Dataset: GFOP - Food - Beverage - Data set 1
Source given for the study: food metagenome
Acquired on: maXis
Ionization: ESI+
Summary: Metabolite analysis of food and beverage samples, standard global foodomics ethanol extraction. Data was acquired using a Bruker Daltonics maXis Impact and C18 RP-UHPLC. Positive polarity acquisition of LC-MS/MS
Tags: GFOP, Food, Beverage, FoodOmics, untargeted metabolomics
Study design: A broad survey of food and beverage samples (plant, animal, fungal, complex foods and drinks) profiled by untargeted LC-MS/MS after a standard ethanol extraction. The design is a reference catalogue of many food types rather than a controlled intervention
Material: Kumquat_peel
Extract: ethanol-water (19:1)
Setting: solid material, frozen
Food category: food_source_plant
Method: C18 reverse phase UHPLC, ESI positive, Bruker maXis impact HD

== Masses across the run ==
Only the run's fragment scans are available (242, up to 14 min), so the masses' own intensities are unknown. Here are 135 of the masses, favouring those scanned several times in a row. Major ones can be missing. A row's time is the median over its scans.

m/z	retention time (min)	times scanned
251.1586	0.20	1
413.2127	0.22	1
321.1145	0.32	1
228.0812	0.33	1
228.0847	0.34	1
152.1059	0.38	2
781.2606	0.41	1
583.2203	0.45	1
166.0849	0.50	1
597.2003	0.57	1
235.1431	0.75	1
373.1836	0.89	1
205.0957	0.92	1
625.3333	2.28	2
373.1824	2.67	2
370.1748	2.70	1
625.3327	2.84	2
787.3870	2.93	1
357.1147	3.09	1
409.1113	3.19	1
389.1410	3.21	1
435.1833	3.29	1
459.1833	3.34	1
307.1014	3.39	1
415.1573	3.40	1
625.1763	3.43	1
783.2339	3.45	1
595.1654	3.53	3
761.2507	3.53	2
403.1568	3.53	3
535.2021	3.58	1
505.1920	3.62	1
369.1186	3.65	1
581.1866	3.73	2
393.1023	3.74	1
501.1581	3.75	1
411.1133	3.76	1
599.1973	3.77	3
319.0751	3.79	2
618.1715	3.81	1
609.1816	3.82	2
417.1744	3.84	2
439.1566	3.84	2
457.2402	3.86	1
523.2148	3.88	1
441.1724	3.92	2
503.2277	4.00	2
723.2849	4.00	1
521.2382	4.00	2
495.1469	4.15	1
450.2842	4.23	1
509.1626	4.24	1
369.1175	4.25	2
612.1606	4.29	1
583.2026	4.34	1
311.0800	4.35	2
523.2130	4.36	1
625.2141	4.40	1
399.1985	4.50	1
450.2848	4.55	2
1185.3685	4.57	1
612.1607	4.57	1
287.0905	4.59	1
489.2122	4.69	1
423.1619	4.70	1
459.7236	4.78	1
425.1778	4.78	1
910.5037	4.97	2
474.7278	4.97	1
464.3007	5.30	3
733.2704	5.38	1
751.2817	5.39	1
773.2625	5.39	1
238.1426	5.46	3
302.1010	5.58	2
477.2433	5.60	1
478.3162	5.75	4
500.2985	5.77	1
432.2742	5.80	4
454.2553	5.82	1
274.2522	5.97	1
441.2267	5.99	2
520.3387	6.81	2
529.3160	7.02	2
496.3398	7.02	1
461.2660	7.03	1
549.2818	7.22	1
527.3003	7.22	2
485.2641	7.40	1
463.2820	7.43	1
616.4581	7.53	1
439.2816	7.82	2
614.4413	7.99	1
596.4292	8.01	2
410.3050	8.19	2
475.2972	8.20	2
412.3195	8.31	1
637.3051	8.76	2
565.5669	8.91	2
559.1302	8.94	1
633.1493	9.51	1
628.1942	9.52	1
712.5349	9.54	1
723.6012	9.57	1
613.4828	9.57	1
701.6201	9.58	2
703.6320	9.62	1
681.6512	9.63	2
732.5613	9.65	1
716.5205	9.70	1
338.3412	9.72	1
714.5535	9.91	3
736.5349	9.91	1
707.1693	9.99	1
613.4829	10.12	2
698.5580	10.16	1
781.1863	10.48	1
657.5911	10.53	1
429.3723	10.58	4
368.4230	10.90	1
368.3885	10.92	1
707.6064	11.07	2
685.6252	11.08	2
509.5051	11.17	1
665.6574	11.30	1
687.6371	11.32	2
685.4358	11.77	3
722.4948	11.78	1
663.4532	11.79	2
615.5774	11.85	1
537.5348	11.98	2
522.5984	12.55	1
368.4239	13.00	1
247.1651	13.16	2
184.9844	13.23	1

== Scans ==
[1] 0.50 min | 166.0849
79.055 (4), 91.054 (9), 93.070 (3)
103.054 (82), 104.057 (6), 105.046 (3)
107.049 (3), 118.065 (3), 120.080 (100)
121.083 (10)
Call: [M+H]+ of Phenylalanine (C9H11NO2); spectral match. NC(Cc1ccccc1)C(=O)O. (Organic acids and derivatives > Carboxylic acids and derivatives).
Peaks:
- 120.080 = C8H10N+ phenylalanine immonium
- 118.065 = C8H8N+
- 107.049 = C7H7O+
- 103.054 = C8H7+
- 93.070 = C7H9+ (piece *Cc1ccccc1)
- 91.054 = C7H7+ benzyl/tropylium

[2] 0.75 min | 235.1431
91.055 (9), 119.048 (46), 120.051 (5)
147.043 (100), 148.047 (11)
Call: [M+H]+ of Coumaroyl putrescin (C13H18N2O2); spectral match. c1cc(O)ccc1C=CC(=O)NCCCCN. (Phenylpropanoids and polyketides > Cinnamic acids and derivatives).
Peaks:
- 147.043 = C9H7O2+ coumaroyl acylium
- 119.048 = C8H7O+ (piece *C=Cc1ccc(O)cc1)
- 91.055 = C7H7+ benzyl/tropylium

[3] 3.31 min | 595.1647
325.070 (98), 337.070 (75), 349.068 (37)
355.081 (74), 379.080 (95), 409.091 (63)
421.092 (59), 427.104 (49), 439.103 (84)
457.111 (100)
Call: Putatively Vicenin 2 (C27H30O15, [M+H]+): O=c1cc(-c2ccc(O)cc2)oc2c(C3OC(CO)C(O)C(O)C3O)c(O)c(C3OC(CO)C(O)C(O)C3O)c(O)c12 Could also be 5,7-dihydroxy-3-(4-hydroxyphenyl)-6,8-bis[3,4,5-trihydroxy-6-(hydroxymethyl)oxan-2-yl]chromen-4-one (O=c1c(-c2ccc(O)cc2)coc2c(C3OC(CO)C(O)C(O)C3O)c(O)c(C3OC(CO)C(O)C(O)C3O)c(O)c12).
Peaks:
- 457.111 = C23H21O10+
- 427.104 = C15H23O14+
- 355.081 = C19H15O7+
- 337.070 = C19H13O6+
- 325.070 = C18H13O6+

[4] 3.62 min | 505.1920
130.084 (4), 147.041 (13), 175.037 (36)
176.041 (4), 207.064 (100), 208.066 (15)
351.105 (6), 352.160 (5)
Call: [M+H]+ of C22H32O13; a weak lead is COc1cc(C=CC(=O)OCC2OC(OCC(O)C(C)(O)CO)C(O)C(O)C2O)cc(OC)c1O or something close to it. Likely class: Fatty Acyls.
Peaks:
- 207.064 = C11H11O4+
- 175.037 = C10H7O3+
Candidates for C22H32O13 [M+H]+, with the chance of each:
- 25% COc1cc(C=CC(=O)OCC2OC(OCC(O)C(C)(O)CO)C(O)C(O)C2O)cc(OC)c1O
- 10% COc1cc(C=CC(=O)OCC2OC(OCC(C)(O)C(O)CO)C(O)C(O)C2O)cc(OC)c1O
- 65% something else

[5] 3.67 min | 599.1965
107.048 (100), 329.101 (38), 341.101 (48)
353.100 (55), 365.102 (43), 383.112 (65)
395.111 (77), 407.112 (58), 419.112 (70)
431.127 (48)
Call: Likely Phloretin + C-Hex, C-Hex, O=C(CCc1ccc(O)cc1)c1c(O)c(C2OC(CO)C(O)C(O)C2O)c(O)c(C2OC(CO)C(O)C(O)C2O)c1O (C27H34O15, [M+H]+).
Peaks:
- 419.112 = C24H19O7+
- 341.101 = C19H17O6+
- 329.101 = C18H17O6+
- 107.048 = C7H7O+ hydroxybenzyl
Candidates for C27H34O15 [M+H]+, with the chance of each:
- 76% Phloretin + C-Hex, C-Hex, O=C(CCc1ccc(O)cc1)c1c(O)c(C2OC(CO)C(O)C(O)C2O)c(O)c(C2OC(CO)C(O)C(O)C2O)c1O
- 4% O=C(CCc1cc(C2OC(CO)C(O)C(O)C2O)c(O)c(C2OC(CO)C(O)C(O)C2O)c1)c1c(O)cc(O)cc1O
- 20% something else

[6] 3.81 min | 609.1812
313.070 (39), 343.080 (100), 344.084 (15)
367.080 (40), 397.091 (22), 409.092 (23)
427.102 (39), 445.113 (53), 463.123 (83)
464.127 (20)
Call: [M+H]+ of C28H32O15; a weak lead is Diosmetin 8-C-(2''-rhamnosylglucoside), COc1ccc(-c2cc(=O)c3c(O)cc(O)c(C4OC(CO)C(O)C(O)C4OC4OC(C)C(O)C(O)C4O)c3o2)cc1O or something close to it. Likely class: Flavonoids.
Peaks:
- 463.123 = C22H23O11+
- 445.113 = C22H21O10+
- 427.102 = C22H19O9+
- 397.091 = C21H17O8+
- 367.080 = C20H15O7+
- 343.080 = C18H15O7+
- 313.070 = C17H13O6+

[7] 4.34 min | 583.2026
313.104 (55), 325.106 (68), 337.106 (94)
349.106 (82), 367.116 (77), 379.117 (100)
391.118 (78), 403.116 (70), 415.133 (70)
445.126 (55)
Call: Likely O=C(CCc1ccccc1)c1c(O)c(C2OC(CO)C(O)C(O)C2O)c(O)c(C2OC(CO)C(O)C(O)C2O)c1O (C27H34O14, [M+H]+). Much of the strong signal is not assigned to this ion.

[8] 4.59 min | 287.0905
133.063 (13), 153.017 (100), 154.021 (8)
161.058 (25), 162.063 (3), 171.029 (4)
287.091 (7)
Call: [M+H]+, C16H14O5, COc1ccc(C2CC(=O)c3c(O)cc(O)cc3O2)cc1, isosakuranetin [level 2].
Peaks:
- 287.091 = C16H15O5+ (precursor)
- 161.058 = C10H9O2+
- 153.017 = C7H5O4+
- 133.063 = C9H9O+

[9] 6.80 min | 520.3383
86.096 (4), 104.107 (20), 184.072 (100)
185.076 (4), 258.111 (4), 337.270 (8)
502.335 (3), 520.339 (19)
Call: Fragments are those of a lysophosphatidylcholine. Mass fits LPC 18:2, C26H50NO7P, as [M+H]+.
Peaks:
- 520.339 = C26H51NO7P+ (precursor)
- 184.072 = C5H15NO4P+
- 104.107 = C5H14NO+
- 86.096 = C5H12N+

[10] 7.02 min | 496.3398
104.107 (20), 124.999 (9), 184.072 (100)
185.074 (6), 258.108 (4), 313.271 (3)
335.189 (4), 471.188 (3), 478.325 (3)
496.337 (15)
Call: [M+H]+ of LPC 16:0, C24H50NO7P (rule-based lipid annotation).
Peaks:
- 496.337 = C24H51NO7P+ (precursor)
- 258.108 = C8H21NO6P+
- 184.072 = C5H15NO4P+
- 124.999 = C2H6O4P+
- 104.107 = C5H14NO+

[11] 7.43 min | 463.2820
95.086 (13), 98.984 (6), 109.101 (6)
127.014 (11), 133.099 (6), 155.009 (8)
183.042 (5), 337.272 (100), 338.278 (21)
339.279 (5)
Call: [M+H]+ of C23H43O7P; a weak lead is CCCCCC=CCC=CCCCCCCCC(=O)OCC(O)COP(=O)(O)OCC or something close to it.
Peaks:
- 337.272 = C21H37O3+
- 183.042 = C12H7O2+
- 155.009 = C3H8O5P+
- 127.014 = C2H8O4P+
- 109.101 = C8H13+
- 98.984 = H4O4P+
- 95.086 = C7H11+
Candidates for C23H43O7P [M+H]+, with the chance of each:
- 41% CCCCCC=CCC=CCCCCCCCC(=O)OCC(O)COP(=O)(O)OCC
- 5% CCCCCC=CCC=CCCCCCCCC(=O)OC(CO)COP(=O)(O)OCC (in silico)
- 54% something else

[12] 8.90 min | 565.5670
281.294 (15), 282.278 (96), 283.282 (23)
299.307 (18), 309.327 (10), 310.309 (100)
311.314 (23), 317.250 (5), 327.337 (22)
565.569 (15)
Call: [M+H]+ of C36H72N2O2; a weak lead is N-[2-(hexadecanoylamino)ethyl]octadecanamide, CCCCCCCCCCCCCCCCCC(=O)NCCNC(=O)CCCCCCCCCCCCCCC or something close to it. Likely class: Fatty Acyls.
Peaks:
- 565.569 = C36H73N2O2+ (precursor)
- 327.337 = C20H43N2O+
- 310.309 = C20H40NO+
- 282.278 = C18H36NO+
- 281.294 = C18H37N2+
Candidates for C36H72N2O2 [M+H]+, with the chance of each:
- 43% N-[2-(hexadecanoylamino)ethyl]octadecanamide, CCCCCCCCCCCCCCCCCC(=O)NCCNC(=O)CCCCCCCCCCCCCCC
- 57% something else

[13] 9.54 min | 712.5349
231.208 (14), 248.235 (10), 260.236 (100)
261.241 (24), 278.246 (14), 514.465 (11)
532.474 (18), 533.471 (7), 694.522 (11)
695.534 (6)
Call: A weak lead: HexCer 34:3;O3, C40H73NO9, [M+H]+.
Peaks:
- 694.522 = C40H72NO8+
- 533.471 = C38H61O+
- 278.246 = C18H32NO+
- 260.236 = C18H30N+
- 248.235 = C17H30N+
- 231.208 = C17H27+

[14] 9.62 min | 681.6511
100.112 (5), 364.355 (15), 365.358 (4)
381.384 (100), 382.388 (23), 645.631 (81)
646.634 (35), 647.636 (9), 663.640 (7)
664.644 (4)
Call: [M+H]+ of C42H84N2O4; a weak lead is CCCCCCC(O)CCCCCCCCCCC(=O)NCCCCCCNC(=O)CCCCCCCCCCC(O)CCCCCC or something close to it. Likely class: Fatty Acyls.
Peaks:
- 663.640 = C42H83N2O3+
- 381.384 = C24H49N2O+
- 364.355 = C24H46NO+
- 100.112 = C6H14N+

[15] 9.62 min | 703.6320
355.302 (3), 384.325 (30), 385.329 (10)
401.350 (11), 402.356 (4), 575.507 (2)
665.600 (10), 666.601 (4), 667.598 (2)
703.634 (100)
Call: Elutes with scan 14, and together they fit one molecule, C42H84N2O4, as [M+H]+ there and [M+Na]+ here. From this scan alone: [M+H]+ of C44H82N2O4; a weak lead is CCCCCCCCC=CCCCCCCCC(=O)OCC(CN1CCN(C)CC1)OC(=O)CCCCCCCC=CCCCCCCCC or something close to it. A better scan would help confirm this.
Peaks:
- 703.634 = C44H83N2O4+ (precursor)
- 401.350 = C26H45N2O+
- 384.325 = C26H42NO+

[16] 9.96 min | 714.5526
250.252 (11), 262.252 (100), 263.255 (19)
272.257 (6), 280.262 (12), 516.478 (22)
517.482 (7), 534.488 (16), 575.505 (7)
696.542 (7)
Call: A weak lead: HexCer 34:2;O3, C40H75NO9, [M+H]+.
Peaks:
- 534.488 = C34H64NO3+
- 280.262 = C18H34NO+
- 272.257 = C16H34NO2+
- 262.252 = C18H32N+
- 250.252 = C17H32N+

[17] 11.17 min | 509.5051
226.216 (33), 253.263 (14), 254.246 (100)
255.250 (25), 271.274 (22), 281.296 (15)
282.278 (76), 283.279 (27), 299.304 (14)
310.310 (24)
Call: [M+H]+ of C32H64N2O2; a weak lead is N-[2-(tetradecanoylamino)ethyl]hexadecanamide, CCCCCCCCCCCCCCCC(=O)NCCNC(=O)CCCCCCCCCCCCC or something close to it. Likely class: Fatty Acyls.
Peaks:
- 310.310 = C20H40NO+
- 299.304 = C18H39N2O+
- 282.278 = C18H36NO+
- 271.274 = C16H35N2O+
- 254.246 = C16H32NO+
- 253.263 = C16H33N2+
- 226.216 = C14H28NO+

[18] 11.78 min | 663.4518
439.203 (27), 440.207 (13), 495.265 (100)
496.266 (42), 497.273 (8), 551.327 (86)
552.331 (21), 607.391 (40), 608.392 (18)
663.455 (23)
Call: Level 2: Tris(2,4-di-tert-butylphenyl)phosphate | C42H63O4P | [M+H]+ | CC(C)(C)c1ccc(OP(=O)(Oc2ccc(C(C)(C)C)cc2C(C)(C)C)Oc2ccc(C(C)(C)C)cc2C(C)(C)C)c(C(C)(C)C)c1. Compound class: Organic phosphoric acids and derivatives.
Peaks:
- 663.455 = C42H64O4P+ (precursor)
- 607.391 = C38H56O4P+
- 551.327 = C34H48O4P+
- 495.265 = C30H40O4P+
- 439.203 = C26H32O4P+

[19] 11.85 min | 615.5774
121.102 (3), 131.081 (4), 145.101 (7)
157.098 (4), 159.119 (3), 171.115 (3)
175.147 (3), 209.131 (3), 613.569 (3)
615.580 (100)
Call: [M+Na]+ of C38H76N2O2; a weak lead is CCCCCCCCCCCCCCCCCC(=O)NCCNC(=O)CCCCCCCCCCCCCCCCC or something close to it. Likely class: Fatty Acyls. Another ion of the same compound would help confirm this.
Peaks:
- 615.580 = C38H76N2NaO2+ (precursor)
- 175.147 = C13H19+
- 171.115 = C13H15+
- 145.101 = C11H13+
- 131.081 = C5H11N2O2+

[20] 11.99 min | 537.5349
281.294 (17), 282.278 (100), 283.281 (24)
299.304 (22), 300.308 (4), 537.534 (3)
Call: [M+H]+ of C34H68N2O2; a weak lead is N-[2-(hexadecanoylamino)ethyl]hexadecanamide, CCCCCCCCCCCCCCCC(=O)NCCNC(=O)CCCCCCCCCCCCCCC or something close to it.
Peaks:
- 537.534 = C34H69N2O2+ (precursor)
- 299.304 = C18H39N2O+
- 282.278 = C18H36NO+
- 281.294 = C18H37N2+

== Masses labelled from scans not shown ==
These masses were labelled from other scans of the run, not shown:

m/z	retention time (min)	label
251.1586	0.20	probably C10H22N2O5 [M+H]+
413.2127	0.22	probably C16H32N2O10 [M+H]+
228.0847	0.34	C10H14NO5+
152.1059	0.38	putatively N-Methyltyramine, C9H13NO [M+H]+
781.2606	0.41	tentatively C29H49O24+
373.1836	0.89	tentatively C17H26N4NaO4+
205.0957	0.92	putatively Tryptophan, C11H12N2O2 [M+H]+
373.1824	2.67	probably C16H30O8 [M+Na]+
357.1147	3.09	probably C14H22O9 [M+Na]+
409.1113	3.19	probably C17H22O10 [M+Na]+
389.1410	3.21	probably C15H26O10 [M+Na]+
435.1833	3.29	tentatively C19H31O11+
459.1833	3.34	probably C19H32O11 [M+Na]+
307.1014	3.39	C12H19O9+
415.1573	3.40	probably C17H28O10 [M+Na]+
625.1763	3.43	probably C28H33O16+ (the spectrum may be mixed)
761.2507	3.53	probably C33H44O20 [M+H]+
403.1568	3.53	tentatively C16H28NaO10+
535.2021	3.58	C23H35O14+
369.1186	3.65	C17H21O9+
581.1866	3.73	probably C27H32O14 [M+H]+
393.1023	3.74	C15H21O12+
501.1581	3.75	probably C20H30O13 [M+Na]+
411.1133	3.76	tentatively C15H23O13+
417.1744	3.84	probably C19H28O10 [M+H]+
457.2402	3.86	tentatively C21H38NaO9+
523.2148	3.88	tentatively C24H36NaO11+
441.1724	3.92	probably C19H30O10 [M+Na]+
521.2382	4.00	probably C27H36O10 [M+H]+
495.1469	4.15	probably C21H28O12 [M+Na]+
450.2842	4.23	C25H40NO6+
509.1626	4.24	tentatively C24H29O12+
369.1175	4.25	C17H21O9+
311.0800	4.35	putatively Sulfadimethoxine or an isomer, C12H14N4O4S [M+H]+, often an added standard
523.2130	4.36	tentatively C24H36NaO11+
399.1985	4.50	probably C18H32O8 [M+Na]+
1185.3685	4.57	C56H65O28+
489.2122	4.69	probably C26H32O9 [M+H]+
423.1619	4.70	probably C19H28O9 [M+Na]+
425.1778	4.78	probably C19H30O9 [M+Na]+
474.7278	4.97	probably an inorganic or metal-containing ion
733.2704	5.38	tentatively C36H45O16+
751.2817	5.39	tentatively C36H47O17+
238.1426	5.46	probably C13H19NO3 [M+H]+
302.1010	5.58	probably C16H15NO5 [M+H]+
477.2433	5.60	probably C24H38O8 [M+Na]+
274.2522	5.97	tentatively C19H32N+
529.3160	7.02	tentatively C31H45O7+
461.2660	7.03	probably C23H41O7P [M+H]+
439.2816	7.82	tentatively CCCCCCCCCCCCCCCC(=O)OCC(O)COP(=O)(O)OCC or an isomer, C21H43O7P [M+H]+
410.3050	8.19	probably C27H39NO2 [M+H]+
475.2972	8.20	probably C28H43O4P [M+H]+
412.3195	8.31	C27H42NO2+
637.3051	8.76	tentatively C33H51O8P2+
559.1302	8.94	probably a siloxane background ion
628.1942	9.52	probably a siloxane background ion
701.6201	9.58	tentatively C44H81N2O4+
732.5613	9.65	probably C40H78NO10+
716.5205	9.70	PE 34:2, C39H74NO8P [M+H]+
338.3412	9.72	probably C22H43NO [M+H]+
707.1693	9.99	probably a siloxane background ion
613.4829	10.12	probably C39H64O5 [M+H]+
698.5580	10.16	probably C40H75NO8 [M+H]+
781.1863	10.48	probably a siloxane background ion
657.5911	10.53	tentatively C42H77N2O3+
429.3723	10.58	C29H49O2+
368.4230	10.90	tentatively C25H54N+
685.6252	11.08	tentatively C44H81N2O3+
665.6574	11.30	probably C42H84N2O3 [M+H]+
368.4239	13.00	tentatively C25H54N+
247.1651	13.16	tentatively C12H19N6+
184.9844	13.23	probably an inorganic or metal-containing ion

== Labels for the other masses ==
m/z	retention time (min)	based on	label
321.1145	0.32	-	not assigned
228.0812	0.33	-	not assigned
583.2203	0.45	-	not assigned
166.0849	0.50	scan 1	putatively Phenylalanine, C9H11NO2 [M+H]+
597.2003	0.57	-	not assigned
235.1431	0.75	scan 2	putatively Coumaroyl putrescin, C13H18N2O2 [M+H]+
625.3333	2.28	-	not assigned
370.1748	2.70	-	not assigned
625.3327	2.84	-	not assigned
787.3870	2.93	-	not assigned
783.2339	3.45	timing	probably [M+Na]+ of the molecule that gives 761.2507 (C33H44O20)
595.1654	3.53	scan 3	putatively Vicenin 2 or an isomer, C27H30O15 [M+H]+
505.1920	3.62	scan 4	tentatively COc1cc(C=CC(=O)OCC2OC(OCC(O)C(C)(O)CO)C(O)C(O)C2O)cc(OC)c1O or an isomer, C22H32O13 [M+H]+
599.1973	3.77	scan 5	likely Phloretin + C-Hex, C-Hex, C27H34O15 [M+H]+
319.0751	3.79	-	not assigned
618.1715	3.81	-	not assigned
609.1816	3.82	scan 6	tentatively Diosmetin 8-C-(2''-rhamnosylglucoside) or an isomer, C28H32O15 [M+H]+
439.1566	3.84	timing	probably [M+Na]+ of the molecule that gives 417.1744 (C19H28O10)
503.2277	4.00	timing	probably [M+H-H2O]+ of the molecule that gives 521.2382 (C27H36O10)
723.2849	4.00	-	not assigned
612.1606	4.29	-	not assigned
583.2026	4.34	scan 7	likely O=C(CCc1ccccc1)c1c(O)c(C2OC(CO)C(O)C(O)C2O)c(O)c(C2OC(CO)C(O)C(O)C2O)c1O, C27H34O14 [M+H]+ (the spectrum may be mixed)
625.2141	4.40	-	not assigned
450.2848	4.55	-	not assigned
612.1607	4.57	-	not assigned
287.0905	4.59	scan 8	putatively isosakuranetin, C16H14O5 [M+H]+
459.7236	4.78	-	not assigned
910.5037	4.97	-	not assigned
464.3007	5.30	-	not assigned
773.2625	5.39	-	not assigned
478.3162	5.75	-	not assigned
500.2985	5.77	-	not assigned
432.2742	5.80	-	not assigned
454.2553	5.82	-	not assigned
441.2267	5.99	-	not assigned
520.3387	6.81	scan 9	LPC 18:2, C26H50NO7P [M+H]+
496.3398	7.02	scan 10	LPC 16:0, C24H50NO7P [M+H]+
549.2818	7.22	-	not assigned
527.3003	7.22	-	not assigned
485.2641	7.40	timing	probably [M+Na]+ of the molecule that gives 463.2820 (tentatively CCCCCC=CCC=CCCCCCCCC(=O)OCC(O)COP(=O)(O)OCC or an isomer)
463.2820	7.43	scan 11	tentatively CCCCCC=CCC=CCCCCCCCC(=O)OCC(O)COP(=O)(O)OCC or an isomer, C23H43O7P [M+H]+
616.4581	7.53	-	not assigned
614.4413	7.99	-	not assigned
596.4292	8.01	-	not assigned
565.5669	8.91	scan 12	tentatively N-[2-(hexadecanoylamino)ethyl]octadecanamide or an isomer, C36H72N2O2 [M+H]+, usually a lab contaminant
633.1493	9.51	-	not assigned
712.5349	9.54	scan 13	tentatively HexCer 34:3;O3, C40H73NO9 [M+H]+
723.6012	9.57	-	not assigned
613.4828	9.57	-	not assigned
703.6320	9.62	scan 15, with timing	tentatively CCCCCCCCC=CCCCCCCCC(=O)OCC(CN1CCN(C)CC1)OC(=O)CCCCCCCC=CCCCCCCCC or an isomer, C44H82N2O4 [M+H]+, though it may just be [M+Na]+ of the molecule that gives 681.6512 (C42H84N2O4), usually a lab contaminant
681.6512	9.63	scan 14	tentatively CCCCCCC(O)CCCCCCCCCCC(=O)NCCCCCCNC(=O)CCCCCCCCCCC(O)CCCCCC or an isomer, C42H84N2O4 [M+H]+, usually a lab contaminant
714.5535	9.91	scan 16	tentatively HexCer 34:2;O3, C40H75NO9 [M+H]+
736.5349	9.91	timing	probably [M+Na]+ of the molecule that gives 714.5535 (tentatively HexCer 34:2;O3)
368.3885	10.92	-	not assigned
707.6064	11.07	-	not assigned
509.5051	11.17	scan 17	tentatively N-[2-(tetradecanoylamino)ethyl]hexadecanamide or an isomer, C32H64N2O2 [M+H]+, usually a lab contaminant
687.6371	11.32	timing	probably [M+Na]+ of the molecule that gives 665.6574 (C42H84N2O3)
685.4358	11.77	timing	probably [M+Na]+ of the molecule that gives 663.4532 (putatively Tris(2,4-di-tert-butylphenyl)phosphate), usually a lab contaminant
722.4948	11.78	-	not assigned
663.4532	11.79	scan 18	putatively Tris(2,4-di-tert-butylphenyl)phosphate, C42H63O4P [M+H]+, usually a lab contaminant
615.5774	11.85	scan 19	tentatively CCCCCCCCCCCCCCCCCC(=O)NCCNC(=O)CCCCCCCCCCCCCCCCC or an isomer, C38H76N2O2 [M+Na]+, usually a lab contaminant
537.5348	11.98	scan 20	tentatively N-[2-(hexadecanoylamino)ethyl]hexadecanamide or an isomer, C34H68N2O2 [M+H]+, usually a lab contaminant
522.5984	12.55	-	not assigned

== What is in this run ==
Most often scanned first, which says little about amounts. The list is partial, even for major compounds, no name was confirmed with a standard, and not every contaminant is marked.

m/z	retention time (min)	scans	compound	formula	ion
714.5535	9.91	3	tentatively HexCer 34:2;O3	C40H75NO9	[M+H]+
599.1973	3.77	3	likely Phloretin + C-Hex, C-Hex	C27H34O15	[M+H]+
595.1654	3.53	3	putatively Vicenin 2 or an isomer	C27H30O15	[M+H]+
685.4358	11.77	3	putatively Tris(2,4-di-tert-butylphenyl)phosphate, usually a lab contaminant	C42H63O4P	probably [M+Na]+
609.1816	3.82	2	tentatively Diosmetin 8-C-(2''-rhamnosylglucoside) or an isomer	C28H32O15	[M+H]+
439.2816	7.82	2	tentatively CCCCCCCCCCCCCCCC(=O)OCC(O)COP(=O)(O)OCC or an isomer	C21H43O7P	[M+H]+
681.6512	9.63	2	tentatively CCCCCCC(O)CCCCCCCCCCC(=O)NCCCCCCNC(=O)CCCCCCCCCCC(O)CCCCCC or an isomer, usually a lab contaminant	C42H84N2O4	[M+H]+
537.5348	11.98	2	tentatively N-[2-(hexadecanoylamino)ethyl]hexadecanamide or an isomer, usually a lab contaminant	C34H68N2O2	[M+H]+
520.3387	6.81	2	LPC 18:2	C26H50NO7P	[M+H]+
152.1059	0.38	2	putatively N-Methyltyramine	C9H13NO	[M+H]+
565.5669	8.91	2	tentatively N-[2-(hexadecanoylamino)ethyl]octadecanamide or an isomer, usually a lab contaminant	C36H72N2O2	[M+H]+
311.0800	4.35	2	putatively Sulfadimethoxine or an isomer, often an added standard	C12H14N4O4S	[M+H]+
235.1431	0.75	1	putatively Coumaroyl putrescin	C13H18N2O2	[M+H]+
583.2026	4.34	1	likely O=C(CCc1ccccc1)c1c(O)c(C2OC(CO)C(O)C(O)C2O)c(O)c(C2OC(CO)C(O)C(O)C2O)c1O (the spectrum may be mixed)	C27H34O14	[M+H]+
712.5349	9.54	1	tentatively HexCer 34:3;O3	C40H73NO9	[M+H]+
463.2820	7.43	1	tentatively CCCCCC=CCC=CCCCCCCCC(=O)OCC(O)COP(=O)(O)OCC or an isomer	C23H43O7P	[M+H]+
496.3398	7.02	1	LPC 16:0	C24H50NO7P	[M+H]+
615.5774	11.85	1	tentatively CCCCCCCCCCCCCCCCCC(=O)NCCNC(=O)CCCCCCCCCCCCCCCCC or an isomer, usually a lab contaminant	C38H76N2O2	[M+Na]+
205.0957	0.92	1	putatively Tryptophan	C11H12N2O2	[M+H]+
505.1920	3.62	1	tentatively COc1cc(C=CC(=O)OCC2OC(OCC(O)C(C)(O)CO)C(O)C(O)C2O)cc(OC)c1O or an isomer	C22H32O13	[M+H]+
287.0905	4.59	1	putatively isosakuranetin	C16H14O5	[M+H]+
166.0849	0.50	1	putatively Phenylalanine	C9H11NO2	[M+H]+
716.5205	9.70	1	PE 34:2	C39H74NO8P	[M+H]+
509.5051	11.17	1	tentatively N-[2-(tetradecanoylamino)ethyl]hexadecanamide or an isomer, usually a lab contaminant	C32H64N2O2	[M+H]+